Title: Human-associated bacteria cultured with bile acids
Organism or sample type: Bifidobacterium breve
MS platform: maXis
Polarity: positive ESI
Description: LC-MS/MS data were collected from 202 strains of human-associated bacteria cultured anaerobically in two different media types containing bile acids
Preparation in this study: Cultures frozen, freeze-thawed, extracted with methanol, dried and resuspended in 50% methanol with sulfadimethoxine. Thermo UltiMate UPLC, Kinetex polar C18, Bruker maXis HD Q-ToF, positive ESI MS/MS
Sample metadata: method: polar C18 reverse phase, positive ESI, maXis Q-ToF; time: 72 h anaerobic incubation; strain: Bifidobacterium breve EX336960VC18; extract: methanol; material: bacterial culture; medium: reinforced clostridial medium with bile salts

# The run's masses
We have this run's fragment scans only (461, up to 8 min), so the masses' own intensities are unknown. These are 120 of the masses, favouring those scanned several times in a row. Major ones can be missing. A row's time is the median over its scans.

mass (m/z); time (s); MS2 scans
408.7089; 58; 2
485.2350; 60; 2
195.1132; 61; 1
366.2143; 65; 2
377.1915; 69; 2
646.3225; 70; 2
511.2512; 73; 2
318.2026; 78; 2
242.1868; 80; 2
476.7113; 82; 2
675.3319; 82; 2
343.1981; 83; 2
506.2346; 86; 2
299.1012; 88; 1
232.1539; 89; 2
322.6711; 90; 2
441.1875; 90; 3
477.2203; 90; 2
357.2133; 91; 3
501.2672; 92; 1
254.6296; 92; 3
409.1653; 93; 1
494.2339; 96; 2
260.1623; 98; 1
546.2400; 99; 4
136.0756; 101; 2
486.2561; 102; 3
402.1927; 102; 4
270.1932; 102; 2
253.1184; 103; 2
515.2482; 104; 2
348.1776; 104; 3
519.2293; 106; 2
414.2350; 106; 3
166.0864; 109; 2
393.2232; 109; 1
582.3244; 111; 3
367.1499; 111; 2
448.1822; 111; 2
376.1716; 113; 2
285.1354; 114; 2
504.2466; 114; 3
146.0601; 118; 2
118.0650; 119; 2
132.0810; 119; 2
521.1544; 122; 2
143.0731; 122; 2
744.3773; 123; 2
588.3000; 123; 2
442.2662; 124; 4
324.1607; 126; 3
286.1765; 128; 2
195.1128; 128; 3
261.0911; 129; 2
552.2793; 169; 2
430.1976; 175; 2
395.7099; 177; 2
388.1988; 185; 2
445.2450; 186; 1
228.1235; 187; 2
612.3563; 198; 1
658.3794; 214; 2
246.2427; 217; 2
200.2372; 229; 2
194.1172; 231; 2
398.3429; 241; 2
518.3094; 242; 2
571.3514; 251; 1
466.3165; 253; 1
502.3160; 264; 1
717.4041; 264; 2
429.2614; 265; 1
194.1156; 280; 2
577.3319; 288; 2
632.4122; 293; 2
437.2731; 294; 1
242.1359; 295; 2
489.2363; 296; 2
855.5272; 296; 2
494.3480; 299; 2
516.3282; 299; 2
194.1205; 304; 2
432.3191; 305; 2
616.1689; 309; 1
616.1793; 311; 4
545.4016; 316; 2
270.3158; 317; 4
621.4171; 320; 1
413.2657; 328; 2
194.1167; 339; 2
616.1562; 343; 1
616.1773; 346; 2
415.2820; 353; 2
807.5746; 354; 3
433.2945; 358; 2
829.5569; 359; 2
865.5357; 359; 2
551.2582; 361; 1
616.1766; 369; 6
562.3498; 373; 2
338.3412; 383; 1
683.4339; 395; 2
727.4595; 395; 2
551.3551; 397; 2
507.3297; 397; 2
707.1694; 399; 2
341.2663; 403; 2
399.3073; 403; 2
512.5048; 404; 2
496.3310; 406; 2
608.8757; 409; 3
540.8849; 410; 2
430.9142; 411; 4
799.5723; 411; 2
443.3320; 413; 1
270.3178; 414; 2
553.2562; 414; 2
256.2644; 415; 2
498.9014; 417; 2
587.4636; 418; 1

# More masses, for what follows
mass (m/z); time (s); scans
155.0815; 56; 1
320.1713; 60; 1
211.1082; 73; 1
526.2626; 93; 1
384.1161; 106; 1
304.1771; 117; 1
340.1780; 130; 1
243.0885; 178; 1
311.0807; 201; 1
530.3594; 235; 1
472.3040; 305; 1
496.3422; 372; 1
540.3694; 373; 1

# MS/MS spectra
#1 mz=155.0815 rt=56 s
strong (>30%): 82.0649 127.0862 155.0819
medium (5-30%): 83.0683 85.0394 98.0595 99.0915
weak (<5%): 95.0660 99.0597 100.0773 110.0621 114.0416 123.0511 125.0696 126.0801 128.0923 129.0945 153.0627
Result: [M+H]+ of C7H10N2O2; probably Cyclo-prolylglycine, O=C1NCC(=O)N2CCCC12 or a near isomer. Estimated probability 0.79.
Peaks:
  82.0649: C5H8N+ (loss of C2H3NO2)
  85.0394: C3H5N2O+ (loss of C4H6O)
  98.0595: C5H8NO+ (loss of C2H3NO)
  99.0915: C5H11N2+ (loss of C2O2)
  127.0862: C6H11N2O+ (loss of CO)
  155.0819: C7H11N2O2+ precursor

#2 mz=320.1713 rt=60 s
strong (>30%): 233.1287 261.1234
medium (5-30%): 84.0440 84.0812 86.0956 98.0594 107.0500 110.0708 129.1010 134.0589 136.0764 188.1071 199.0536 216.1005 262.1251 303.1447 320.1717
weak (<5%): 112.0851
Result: [M+H]+ of C15H21N5O3; a weak lead is N=C(N)NCCCC1NC(=O)C(Cc2ccc(O)cc2)NC1=O or something close to it. Estimated probability 0.63.
Peaks:
  84.0440: C4H6NO+
  84.0812: C5H10N+
  86.0956: C5H12N+
  98.0594: C5H8NO+
  107.0500: C7H7O+
  110.0708: C5H8N3+
  136.0764: C8H10NO+
  188.1071: C12H14NO+
  216.1005: C11H12N4O+•
  233.1287: C13H17N2O2+ (loss of C2H5N3O)
  261.1234: C14H17N2O3+ (loss of CH5N3)
  303.1447: C15H19N4O3+ (loss of NH3)
  320.1717: C15H22N5O3+ precursor

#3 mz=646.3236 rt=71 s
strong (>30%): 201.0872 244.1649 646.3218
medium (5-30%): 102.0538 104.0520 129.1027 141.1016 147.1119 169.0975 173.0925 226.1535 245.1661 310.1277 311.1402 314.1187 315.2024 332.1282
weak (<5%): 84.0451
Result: [M+H]+ of C27H47N7O9S; a weak lead is CSCCC(NC(=O)C(C)NC(=O)C(N)CCC(=O)O)C(=O)NC(C)C(=O)N1CCCC1C(=O)NC(CCCCN)C(=O)O or something close to it. Estimated probability 0.69.
Peaks:
  84.0451: C4H6NO+
  104.0520: C4H10NS+
  129.1027: C6H13N2O+
  141.1016: C7H13N2O+
  147.1119: C6H15N2O2+
  169.0975: C8H13N2O2+
  173.0925: C7H13N2O3+
  226.1535: C9H18N6O+•
  244.1649: C11H22N3O3+
  315.2024: C14H27N4O4+
  646.3218: C27H48N7O9S+ precursor

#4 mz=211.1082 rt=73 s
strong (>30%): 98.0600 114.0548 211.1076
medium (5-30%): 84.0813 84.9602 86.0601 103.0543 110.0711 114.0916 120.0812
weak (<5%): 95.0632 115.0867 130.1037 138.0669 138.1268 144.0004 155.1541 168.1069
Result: [M+H]+ of C10H14N2O3; a weak lead is Cyclic-Pro-hyp, O=C1C2CC(O)CN2C(=O)C2CCCN12 or something close to it. Estimated probability 0.61. Class: Carboxylic acids and derivatives.
Peaks:
  84.0813: C5H10N+
  86.0601: C4H8NO+
  98.0600: C5H8NO+
  103.0543: C8H7+
  114.0548: C5H8NO2+ (loss of C5H7NO)
  114.0916: C6H12NO+ (loss of C4H3NO2)
  115.0867: C5H11N2O+ (loss of C5H4O2)
  120.0812: C8H10N+ (loss of C2H5NO3)
  211.1076: C10H15N2O3+ precursor

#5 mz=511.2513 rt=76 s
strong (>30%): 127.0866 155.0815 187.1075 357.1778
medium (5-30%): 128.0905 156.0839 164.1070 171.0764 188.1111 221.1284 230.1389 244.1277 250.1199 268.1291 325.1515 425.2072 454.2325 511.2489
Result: [M+H]+ of C22H34N6O8; a weak lead is CC(NC(=O)C1CCCN1C(=O)CNC(=O)C1CC(O)CN1C(=O)C1CCCN1C(=O)CN)C(=O)O or something close to it. Estimated probability 0.69.
Peaks:
  127.0866: C6H11N2O+
  155.0815: C7H11N2O2+
  164.1070: C10H14NO+
  171.0764: C7H11N2O3+
  187.1075: C8H15N2O3+
  221.1284: C12H17N2O2+
  268.1291: C12H18N3O4+
  325.1515: C14H21N4O5+
  357.1778: C15H25N4O6+
  511.2489: C22H35N6O8+ precursor

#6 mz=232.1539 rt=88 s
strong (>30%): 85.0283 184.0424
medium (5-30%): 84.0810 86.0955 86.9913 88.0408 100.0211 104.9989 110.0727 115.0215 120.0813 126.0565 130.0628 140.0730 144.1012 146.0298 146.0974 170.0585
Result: Level 3: CAR 4:0 | C11H21NO4 | [M+H]+.
Peaks:
  84.0810: C5H10N+
  85.0283: C4H5O2+
  86.0955: C5H12N+
  120.0813: C8H10N+
  144.1012: C7H14NO2+ (loss of C4H8O2)
  146.0974: C10H12N+

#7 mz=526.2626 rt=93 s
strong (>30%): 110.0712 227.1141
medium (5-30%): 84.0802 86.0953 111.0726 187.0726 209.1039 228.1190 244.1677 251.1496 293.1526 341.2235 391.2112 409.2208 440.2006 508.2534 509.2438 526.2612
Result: [M+H]+ of C22H35N7O8; a weak lead is CC(C)CC(NC(=O)CNC(=O)C(N)CCC(=O)O)C(=O)NC(Cc1cnc[nH]1)C(=O)NC(C)C(=O)O or something close to it. Estimated probability 0.51.
Peaks:
  84.0802: C5H10N+
  110.0712: C5H8N3+
  187.0726: C8H7N6+
  209.1039: C9H13N4O2+
  227.1141: C9H15N4O3+
  440.2006: C20H30N3O8+ (loss of C2H6N4)
  508.2534: C22H34N7O7+ (loss of H2O)
  526.2612: C22H36N7O8+ precursor
Ranked candidates for C22H35N7O8 [M+H]+:
  CC(C)CC(NC(=O)CNC(=O)C(N)CCC(=O)O)C(=O)NC(Cc1cnc[nH]1)C(=O)NC(C)C(=O)O: 0.13
  not listed: 0.87

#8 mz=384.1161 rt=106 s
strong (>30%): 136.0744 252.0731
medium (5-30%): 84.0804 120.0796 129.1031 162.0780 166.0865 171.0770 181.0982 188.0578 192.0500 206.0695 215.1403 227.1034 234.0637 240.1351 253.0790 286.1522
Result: Likely S-N6-succinyladenosine, O=C(O)CC(Nc1ncnc2c1ncn2C1OC(CO)C(O)C1O)C(=O)O (C14H17N5O8, [M+H]+). Estimated probability 0.78. Class: Purine nucleosides.
Peaks:
  84.0804: C5H10N+
  129.1031: C6H13N2O+
  136.0744: C6H8N4+•
  162.0780: C7H8N5+
  166.0865: C9H12NO2+
  171.0770: C7H11N2O3+
  192.0500: C6H10NO6+
  227.1034: C10H15N2O4+
  240.1351: C11H18N3O3+
  252.0731: C9H10N5O4+ (*n1cnc2c(NC(CC(=O)O)C(=O)O)ncnc21)
Ranked candidates for C14H17N5O8 [M+H]+:
  S-N6-succinyladenosine, O=C(O)CC(Nc1ncnc2c1ncn2C1OC(CO)C(O)C1O)C(=O)O: 0.78
  not listed: 0.22

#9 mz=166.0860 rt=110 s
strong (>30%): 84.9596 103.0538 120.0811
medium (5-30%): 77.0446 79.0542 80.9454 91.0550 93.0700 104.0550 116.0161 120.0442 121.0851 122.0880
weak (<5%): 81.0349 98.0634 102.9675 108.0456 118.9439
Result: Likely Phenylalanine, NC(Cc1ccccc1)C(=O)O (C9H11NO2, [M+H]+). Estimated probability 0.88.
Peaks:
  79.0542: C6H7+ (*c1ccccc1)
  91.0550: C7H7+ benzyl/tropylium
  93.0700: C7H9+ (*Cc1ccccc1)
  103.0538: C8H7+ (loss of CH5NO2)
  120.0442: C7H6NO+ (loss of C2H6O)
  120.0811: C8H10N+ phenylalanine immonium
Ranked candidates for C9H11NO2 [M+H]+:
  Phenylalanine, NC(Cc1ccccc1)C(=O)O: 0.88
  not listed: 0.12

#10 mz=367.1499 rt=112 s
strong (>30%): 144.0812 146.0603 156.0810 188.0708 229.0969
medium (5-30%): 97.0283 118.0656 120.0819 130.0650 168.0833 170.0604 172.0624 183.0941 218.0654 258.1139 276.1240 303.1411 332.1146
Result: Level 3: C17H22N2O7 | [M+H]+ | 1-beta-D-Glucopyranosyl-L-tryptophan or isomer | NC(Cc1cn(C2OC(CO)C(O)C(O)C2O)c2ccccc12)C(=O)O.
Peaks:
  118.0656: C8H8N+
  130.0650: C9H8N+
  144.0812: C10H10N+
  146.0603: C9H8NO+
  156.0810: C11H10N+
  170.0604: C11H8NO+
  172.0624: C10H8N2O+•
  188.0708: C11H10NO2+
  218.0654: C8H12NO6+
  229.0969: C13H13N2O2+
  258.1139: C15H16NO3+
  276.1240: C15H18NO4+ (loss of C2H5NO3)
  332.1146: C17H18NO6+ (loss of H2O + NH3)

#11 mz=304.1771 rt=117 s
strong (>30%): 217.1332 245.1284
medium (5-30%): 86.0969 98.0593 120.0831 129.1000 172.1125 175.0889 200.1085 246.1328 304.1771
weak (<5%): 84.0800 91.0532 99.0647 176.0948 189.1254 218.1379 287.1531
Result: [M+H]+ of C15H21N5O2; probably N=C(N)NCCCC1NC(=O)C(Cc2ccccc2)NC1=O or a near isomer. Estimated probability 0.73.
Peaks:
  86.0969: C5H12N+
  91.0532: C7H7+
  98.0593: C5H8NO+
  172.1125: C12H14N+
  217.1332: C13H17N2O+ (loss of C2H5N3O)
  245.1284: C14H17N2O2+ (loss of CH5N3)
  304.1771: C15H22N5O2+ precursor

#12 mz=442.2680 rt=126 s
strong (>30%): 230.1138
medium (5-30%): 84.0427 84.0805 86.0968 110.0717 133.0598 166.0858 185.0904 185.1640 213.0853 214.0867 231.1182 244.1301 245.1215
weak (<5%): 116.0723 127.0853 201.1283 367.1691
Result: Ion C20H36N5O6+, likely [M+H]+ of C20H35N5O6; structure open. Estimated probability 0.94.
Peaks:
  84.0805: C5H10N+
  86.0968: C5H12N+
  110.0717: C5H8N3+
  133.0598: C4H9N2O3+
  166.0858: C9H12NO2+
  185.1640: C10H21N2O+
  201.1283: C14H17O+
  213.0853: C7H11N5O3+•
  230.1138: C9H16N3O4+
  244.1301: C10H18N3O4+
Ranked candidates for C20H35N5O6 [M+H]+:
  CC(C)CC(N)C(=O)NC(C(=O)N1CCCC1C(=O)NC(CC(N)=O)C(=O)O)C(C)C (in silico): 0.09
  CCC(C)C(N)C(=O)NC(C(=O)N1CCCC1C(=O)NC(CC(N)=O)C(=O)O)C(C)C (in silico): 0.06
  not listed: 0.85

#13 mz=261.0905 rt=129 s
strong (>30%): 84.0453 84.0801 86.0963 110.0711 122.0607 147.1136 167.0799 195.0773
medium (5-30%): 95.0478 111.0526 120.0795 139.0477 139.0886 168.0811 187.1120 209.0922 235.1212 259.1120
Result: [M+H]+ of C10H16N2O4S; a weak lead is PyroGlu-Met, CSCCC(NC(=O)C1CCC(=O)N1)C(=O)O or something close to it. This scan alone may not settle the call. Estimated probability 0.54.
Peaks:
  84.0453: C4H6NO+
  84.0801: C5H10N+
  86.0963: C5H12N+
  122.0607: C7H8NO+
  147.1136: C6H15N2O2+
  195.0773: C9H11N2O3+
  209.0922: C10H13N2O3+
Ranked candidates for C10H16N2O4S [M+H]+:
  PyroGlu-Met, CSCCC(NC(=O)C1CCC(=O)N1)C(=O)O: 0.12
  not listed: 0.88

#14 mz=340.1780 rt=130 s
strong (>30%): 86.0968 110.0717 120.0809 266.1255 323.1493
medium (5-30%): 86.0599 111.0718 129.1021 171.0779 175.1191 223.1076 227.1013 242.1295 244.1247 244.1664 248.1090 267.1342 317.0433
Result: [M+H]+ of C18H21N5O2; probably Alogliptin, Cn1c(=O)cc(N2CCCC(N)C2)n(Cc2ccccc2C#N)c1=O or a near isomer. This scan alone may not settle the call. Estimated probability 0.78.
Peaks:
  86.0599: C4H8NO+
  86.0968: C5H12N+
  110.0717: C5H8N3+
  120.0809: C8H10N+
  129.1021: C6H13N2O+
  175.1191: C6H15N4O2+
  223.1076: C9H13N5O2+•
  242.1295: C14H16N3O+ (loss of C4H6N2O)
  323.1493: C18H19N4O2+ (loss of NH3)
Ranked candidates for C18H21N5O2 [M+H]+:
  Alogliptin, Cn1c(=O)cc(N2CCCC(N)C2)n(Cc2ccccc2C#N)c1=O: 0.40
  not listed: 0.60

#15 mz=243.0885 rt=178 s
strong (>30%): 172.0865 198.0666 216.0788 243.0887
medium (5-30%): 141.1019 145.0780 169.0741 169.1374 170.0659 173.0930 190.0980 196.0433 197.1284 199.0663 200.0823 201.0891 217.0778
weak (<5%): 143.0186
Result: Likely lumichrome, Cc1cc2nc3[nH]c(=O)[nH]c(=O)c3nc2cc1C (C12H10N4O2, [M+H]+). This scan alone may not settle the call. Estimated probability 0.83.
Peaks:
  172.0865: C10H10N3+ (loss of C2HNO2)
  198.0666: C11H8N3O+ (loss of CH3NO)
  200.0823: C11H10N3O+ (loss of HNCO)
  243.0887: C12H11N4O2+ precursor
Ranked candidates for C12H10N4O2 [M+H]+:
  lumichrome, Cc1cc2nc3[nH]c(=O)[nH]c(=O)c3nc2cc1C: 0.83
  not listed: 0.17

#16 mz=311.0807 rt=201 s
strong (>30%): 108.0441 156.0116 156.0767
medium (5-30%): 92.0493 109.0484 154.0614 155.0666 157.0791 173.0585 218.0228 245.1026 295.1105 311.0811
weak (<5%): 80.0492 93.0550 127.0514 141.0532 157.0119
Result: Likely Sulfadimethoxine, COc1cc(NS(=O)(=O)c2ccc(N)cc2)nc(OC)n1 (C12H14N4O4S, [M+H]+). Estimated probability 0.78.
Peaks:
  92.0493: C6H6N+ (*c1ccc(N)cc1)
  108.0441: C6H6NO+
  154.0614: C6H8N3O2+ (*Nc1cc(OC)nc(OC)n1)
  156.0116: C6H6NO2S+ (*S(=O)(=O)c1ccc(N)cc1)
  156.0767: C6H10N3O2+ (*Nc1cc(OC)nc(OC)n1)
  218.0228: C6H8N3O4S+ (*S(=O)(=O)Nc1cc(OC)nc(OC)n1)
  245.1026: C12H13N4O2+ (loss of H2O2S)
  311.0811: C12H15N4O4S+ precursor
Ranked candidates for C12H14N4O4S [M+H]+:
  Sulfadimethoxine, COc1cc(NS(=O)(=O)c2ccc(N)cc2)nc(OC)n1: 0.78
  sulphamoprine, COc1cc(OC)nc(NS(=O)(=O)c2ccc(N)cc2)n1: 0.09
  Sulfadoxine, COc1ncnc(NS(=O)(=O)c2ccc(N)cc2)c1OC: 0.05
  not listed: 0.08

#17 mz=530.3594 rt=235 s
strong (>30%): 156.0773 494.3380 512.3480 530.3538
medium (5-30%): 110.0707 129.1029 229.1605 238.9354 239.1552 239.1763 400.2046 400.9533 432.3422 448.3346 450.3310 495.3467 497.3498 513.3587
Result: [M+H]+ of C30H47N3O5; a weak lead is His-DCA, CC(CCC(=O)NC(Cc1cnc[nH]1)C(=O)O)C1CCC2C3CCC4CC(O)CCC4(C)C3CC(O)C12C or something close to it. Estimated probability 0.58. Class: Steroids and steroid derivatives.
Peaks:
  110.0707: C5H8N3+
  129.1029: C6H13N2O+
  156.0773: C6H10N3O2+
  239.1552: C16H19N2+
  239.1763: C13H23N2O2+
  448.3346: C29H42N3O+
  450.3310: C25H44N3O4+ (loss of C5H4O)
  494.3380: C30H44N3O3+ (loss of 2 H2O)
  495.3467: C30H45N3O3+•
  512.3480: C30H46N3O4+ (loss of H2O)
  513.3587: C30H47N3O4+•
  530.3538: C30H48N3O5+ precursor

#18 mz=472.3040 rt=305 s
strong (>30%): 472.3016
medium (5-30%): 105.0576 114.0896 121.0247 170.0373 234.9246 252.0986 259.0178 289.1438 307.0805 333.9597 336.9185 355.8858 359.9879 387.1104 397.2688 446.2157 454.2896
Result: [M+Na]+ of C26H43NO5; a weak lead is Glycohyodeoxycholic acid, CC(CCC(=O)NCC(=O)O)C1CCC2C3CC(O)C4CC(O)CCC4(C)C3CCC12C or something close to it.

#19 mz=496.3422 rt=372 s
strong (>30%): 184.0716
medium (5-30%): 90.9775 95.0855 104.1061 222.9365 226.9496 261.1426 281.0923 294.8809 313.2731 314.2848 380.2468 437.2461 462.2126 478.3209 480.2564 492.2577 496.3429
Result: [M+H]+ of LPC 16:0, C24H50NO7P (rule-based lipid annotation).
Peaks:
  95.0855: C7H11+
  104.1061: C5H14NO+
  313.2731: C19H37O3+
  314.2848: C22H36N+
  496.3429: C24H51NO7P+ precursor

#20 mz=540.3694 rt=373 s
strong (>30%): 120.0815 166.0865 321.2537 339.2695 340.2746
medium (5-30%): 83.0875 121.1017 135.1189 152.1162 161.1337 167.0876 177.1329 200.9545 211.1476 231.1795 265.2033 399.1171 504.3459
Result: [M+H]+ of C33H49NO5; probably Phenylalanine conjugated chenodeoxycholic acid, CC(CCC(=O)NC(Cc1ccccc1)C(=O)O)C1CCC2C3C(O)CC4CC(O)CCC4(C)C3CCC12C or a near isomer. Estimated probability 0.75.
Peaks:
  120.0815: C8H10N+
  121.1017: C9H13+
  166.0865: C9H12NO2+
  211.1476: C16H19+
  265.2033: C16H27NO2+•
  339.2695: C24H35O+
  340.2746: C24H36O+•
  504.3459: C33H46NO3+ (loss of 2 H2O)
Ranked candidates for C33H49NO5 [M+H]+:
  Phenylalanine conjugated chenodeoxycholic acid, CC(CCC(=O)NC(Cc1ccccc1)C(=O)O)C1CCC2C3C(O)CC4CC(O)CCC4(C)C3CCC12C: 0.22
  Phe-DCA, CC(CCC(=O)NC(Cc1ccccc1)C(=O)O)C1CCC2C3CCC4CC(O)CCC4(C)C3CC(O)C12C: 0.04
  not listed: 0.74

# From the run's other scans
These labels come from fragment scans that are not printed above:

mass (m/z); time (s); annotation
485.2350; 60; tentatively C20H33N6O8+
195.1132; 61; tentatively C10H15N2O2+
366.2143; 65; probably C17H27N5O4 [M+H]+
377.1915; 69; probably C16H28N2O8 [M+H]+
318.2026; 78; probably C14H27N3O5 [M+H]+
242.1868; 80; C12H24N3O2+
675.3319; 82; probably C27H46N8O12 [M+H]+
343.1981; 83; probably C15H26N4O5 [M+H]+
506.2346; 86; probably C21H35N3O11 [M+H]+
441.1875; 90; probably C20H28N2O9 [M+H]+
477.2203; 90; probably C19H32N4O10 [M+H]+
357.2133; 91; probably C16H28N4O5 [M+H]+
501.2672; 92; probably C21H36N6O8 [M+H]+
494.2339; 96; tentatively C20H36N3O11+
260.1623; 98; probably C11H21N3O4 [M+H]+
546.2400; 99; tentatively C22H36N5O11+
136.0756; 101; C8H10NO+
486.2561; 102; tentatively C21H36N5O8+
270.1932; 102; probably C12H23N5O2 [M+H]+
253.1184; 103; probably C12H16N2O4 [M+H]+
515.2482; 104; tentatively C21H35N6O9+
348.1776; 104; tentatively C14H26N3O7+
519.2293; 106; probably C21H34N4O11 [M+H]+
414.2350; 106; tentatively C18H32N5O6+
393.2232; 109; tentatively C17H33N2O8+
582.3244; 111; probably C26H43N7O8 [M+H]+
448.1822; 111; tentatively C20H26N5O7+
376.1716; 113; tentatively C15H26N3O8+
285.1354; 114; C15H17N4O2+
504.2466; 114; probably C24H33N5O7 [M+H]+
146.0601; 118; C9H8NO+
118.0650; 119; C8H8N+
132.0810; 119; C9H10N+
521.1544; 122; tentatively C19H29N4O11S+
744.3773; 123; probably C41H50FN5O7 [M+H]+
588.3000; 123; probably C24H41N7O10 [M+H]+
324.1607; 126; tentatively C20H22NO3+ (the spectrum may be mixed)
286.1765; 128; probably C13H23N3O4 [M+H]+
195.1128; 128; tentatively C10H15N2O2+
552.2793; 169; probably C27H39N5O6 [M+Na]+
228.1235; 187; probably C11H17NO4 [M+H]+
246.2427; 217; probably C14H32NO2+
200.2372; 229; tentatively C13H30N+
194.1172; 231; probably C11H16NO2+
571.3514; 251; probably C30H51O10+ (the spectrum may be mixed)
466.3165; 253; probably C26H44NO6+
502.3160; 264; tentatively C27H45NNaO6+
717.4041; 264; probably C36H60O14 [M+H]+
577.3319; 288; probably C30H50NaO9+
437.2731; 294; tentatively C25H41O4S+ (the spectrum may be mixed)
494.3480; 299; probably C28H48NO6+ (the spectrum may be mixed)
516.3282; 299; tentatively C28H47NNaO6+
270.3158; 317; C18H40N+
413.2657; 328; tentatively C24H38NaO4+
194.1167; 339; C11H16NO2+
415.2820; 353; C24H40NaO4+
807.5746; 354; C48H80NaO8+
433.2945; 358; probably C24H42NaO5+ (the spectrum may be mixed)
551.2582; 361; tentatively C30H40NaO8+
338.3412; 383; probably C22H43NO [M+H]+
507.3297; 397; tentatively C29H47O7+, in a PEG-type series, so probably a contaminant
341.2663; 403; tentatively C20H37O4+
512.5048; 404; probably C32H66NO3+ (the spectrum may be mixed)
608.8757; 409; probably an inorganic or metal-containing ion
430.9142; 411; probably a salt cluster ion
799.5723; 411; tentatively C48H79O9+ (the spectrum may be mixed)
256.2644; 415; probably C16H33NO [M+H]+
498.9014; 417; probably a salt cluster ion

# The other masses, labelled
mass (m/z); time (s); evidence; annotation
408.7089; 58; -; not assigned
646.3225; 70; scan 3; tentatively CSCCC(NC(=O)C(C)NC(=O)C(N)CCC(=O)O)C(=O)NC(C)C(=O)N1CCCC1C(=O)NC(CCCCN)C(=O)O or an isomer, C27H47N7O9S [M+H]+
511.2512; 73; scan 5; tentatively CC(NC(=O)C1CCCN1C(=O)CNC(=O)C1CC(O)CN1C(=O)C1CCCN1C(=O)CN)C(=O)O or an isomer, C22H34N6O8 [M+H]+
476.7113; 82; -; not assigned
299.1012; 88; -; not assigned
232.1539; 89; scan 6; CAR 4:0, C11H21NO4 [M+H]+
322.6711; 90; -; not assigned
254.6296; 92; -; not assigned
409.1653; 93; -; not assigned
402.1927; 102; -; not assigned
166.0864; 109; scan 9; likely Phenylalanine, C9H11NO2 [M+H]+
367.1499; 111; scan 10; tentatively 1-beta-D-Glucopyranosyl-L-tryptophan or an isomer, C17H22N2O7 [M+H]+
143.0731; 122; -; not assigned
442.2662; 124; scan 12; probably C20H35N5O6 [M+H]+
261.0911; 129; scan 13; tentatively PyroGlu-Met or an isomer, C10H16N2O4S [M+H]+
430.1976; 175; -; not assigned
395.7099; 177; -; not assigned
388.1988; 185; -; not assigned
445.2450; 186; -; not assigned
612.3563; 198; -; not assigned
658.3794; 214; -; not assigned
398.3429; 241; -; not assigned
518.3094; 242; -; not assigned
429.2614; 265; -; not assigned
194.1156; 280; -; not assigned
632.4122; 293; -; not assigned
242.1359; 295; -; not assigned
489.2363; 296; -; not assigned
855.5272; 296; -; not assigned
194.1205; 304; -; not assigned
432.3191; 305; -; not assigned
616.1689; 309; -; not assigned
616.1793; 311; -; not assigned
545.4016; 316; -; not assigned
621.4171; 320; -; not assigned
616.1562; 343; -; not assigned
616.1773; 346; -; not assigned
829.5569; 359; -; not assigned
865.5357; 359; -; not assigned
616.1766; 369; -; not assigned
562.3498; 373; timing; probably [M+Na]+ of the molecule that gives 540.3694 (C33H49NO5)
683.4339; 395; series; probably a PEG-type polymer or detergent, in a series 44.026 Da apart in neutral mass
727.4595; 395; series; probably a PEG-type polymer or detergent, in a series 44.026 Da apart in neutral mass
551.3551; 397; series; probably a PEG-type polymer or detergent, in a series 44.026 Da apart in neutral mass
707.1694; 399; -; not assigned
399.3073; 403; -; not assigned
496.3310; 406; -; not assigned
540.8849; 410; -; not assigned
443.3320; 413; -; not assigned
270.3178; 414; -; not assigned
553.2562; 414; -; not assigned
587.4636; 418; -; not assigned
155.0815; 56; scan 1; likely Cyclo-prolylglycine or an isomer, C7H10N2O2 [M+H]+
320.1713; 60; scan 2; tentatively N=C(N)NCCCC1NC(=O)C(Cc2ccc(O)cc2)NC1=O or an isomer, C15H21N5O3 [M+H]+
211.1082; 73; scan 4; tentatively Cyclic-Pro-hyp or an isomer, C10H14N2O3 [M+H]+
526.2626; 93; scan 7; tentatively CC(C)CC(NC(=O)CNC(=O)C(N)CCC(=O)O)C(=O)NC(Cc1cnc[nH]1)C(=O)NC(C)C(=O)O or an isomer, C22H35N7O8 [M+H]+
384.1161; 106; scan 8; likely S-N6-succinyladenosine, C14H17N5O8 [M+H]+
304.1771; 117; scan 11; likely N=C(N)NCCCC1NC(=O)C(Cc2ccccc2)NC1=O or an isomer, C15H21N5O2 [M+H]+
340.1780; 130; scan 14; likely Alogliptin or an isomer, C18H21N5O2 [M+H]+
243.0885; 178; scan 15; likely lumichrome, C12H10N4O2 [M+H]+
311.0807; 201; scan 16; likely Sulfadimethoxine, C12H14N4O4S [M+H]+, often an added standard
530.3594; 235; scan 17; tentatively His-DCA or an isomer, C30H47N3O5 [M+H]+
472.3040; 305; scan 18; tentatively Glycohyodeoxycholic acid or an isomer, C26H43NO5 [M+Na]+
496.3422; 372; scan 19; LPC 16:0, C24H50NO7P [M+H]+
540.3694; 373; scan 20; likely Phenylalanine conjugated chenodeoxycholic acid or an isomer, C33H49NO5 [M+H]+

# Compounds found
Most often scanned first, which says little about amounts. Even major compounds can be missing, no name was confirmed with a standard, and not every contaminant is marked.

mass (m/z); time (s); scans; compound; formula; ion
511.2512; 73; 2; tentatively CC(NC(=O)C1CCCN1C(=O)CNC(=O)C1CC(O)CN1C(=O)C1CCCN1C(=O)CN)C(=O)O or an isomer; C22H34N6O8; [M+H]+
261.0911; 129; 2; tentatively PyroGlu-Met or an isomer; C10H16N2O4S; [M+H]+
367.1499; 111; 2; tentatively 1-beta-D-Glucopyranosyl-L-tryptophan or an isomer; C17H22N2O7; [M+H]+
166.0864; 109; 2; likely Phenylalanine; C9H11NO2; [M+H]+
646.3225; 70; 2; tentatively CSCCC(NC(=O)C(C)NC(=O)C(N)CCC(=O)O)C(=O)NC(C)C(=O)N1CCCC1C(=O)NC(CCCCN)C(=O)O or an isomer; C27H47N7O9S; [M+H]+
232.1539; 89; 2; CAR 4:0; C11H21NO4; [M+H]+
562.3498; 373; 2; likely Phenylalanine conjugated chenodeoxycholic acid or an isomer; C33H49NO5; probably [M+Na]+
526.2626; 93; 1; tentatively CC(C)CC(NC(=O)CNC(=O)C(N)CCC(=O)O)C(=O)NC(Cc1cnc[nH]1)C(=O)NC(C)C(=O)O or an isomer; C22H35N7O8; [M+H]+
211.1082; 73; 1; tentatively Cyclic-Pro-hyp or an isomer; C10H14N2O3; [M+H]+
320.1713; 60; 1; tentatively N=C(N)NCCCC1NC(=O)C(Cc2ccc(O)cc2)NC1=O or an isomer; C15H21N5O3; [M+H]+
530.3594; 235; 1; tentatively His-DCA or an isomer; C30H47N3O5; [M+H]+
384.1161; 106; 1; likely S-N6-succinyladenosine; C14H17N5O8; [M+H]+
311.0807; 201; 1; likely Sulfadimethoxine, often an added standard; C12H14N4O4S; [M+H]+
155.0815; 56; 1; likely Cyclo-prolylglycine or an isomer; C7H10N2O2; [M+H]+
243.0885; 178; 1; likely lumichrome; C12H10N4O2; [M+H]+
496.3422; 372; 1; LPC 16:0; C24H50NO7P; [M+H]+
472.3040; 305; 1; tentatively Glycohyodeoxycholic acid or an isomer; C26H43NO5; [M+Na]+
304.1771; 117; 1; likely N=C(N)NCCCC1NC(=O)C(Cc2ccccc2)NC1=O or an isomer; C15H21N5O2; [M+H]+
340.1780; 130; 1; likely Alogliptin or an isomer; C18H21N5O2; [M+H]+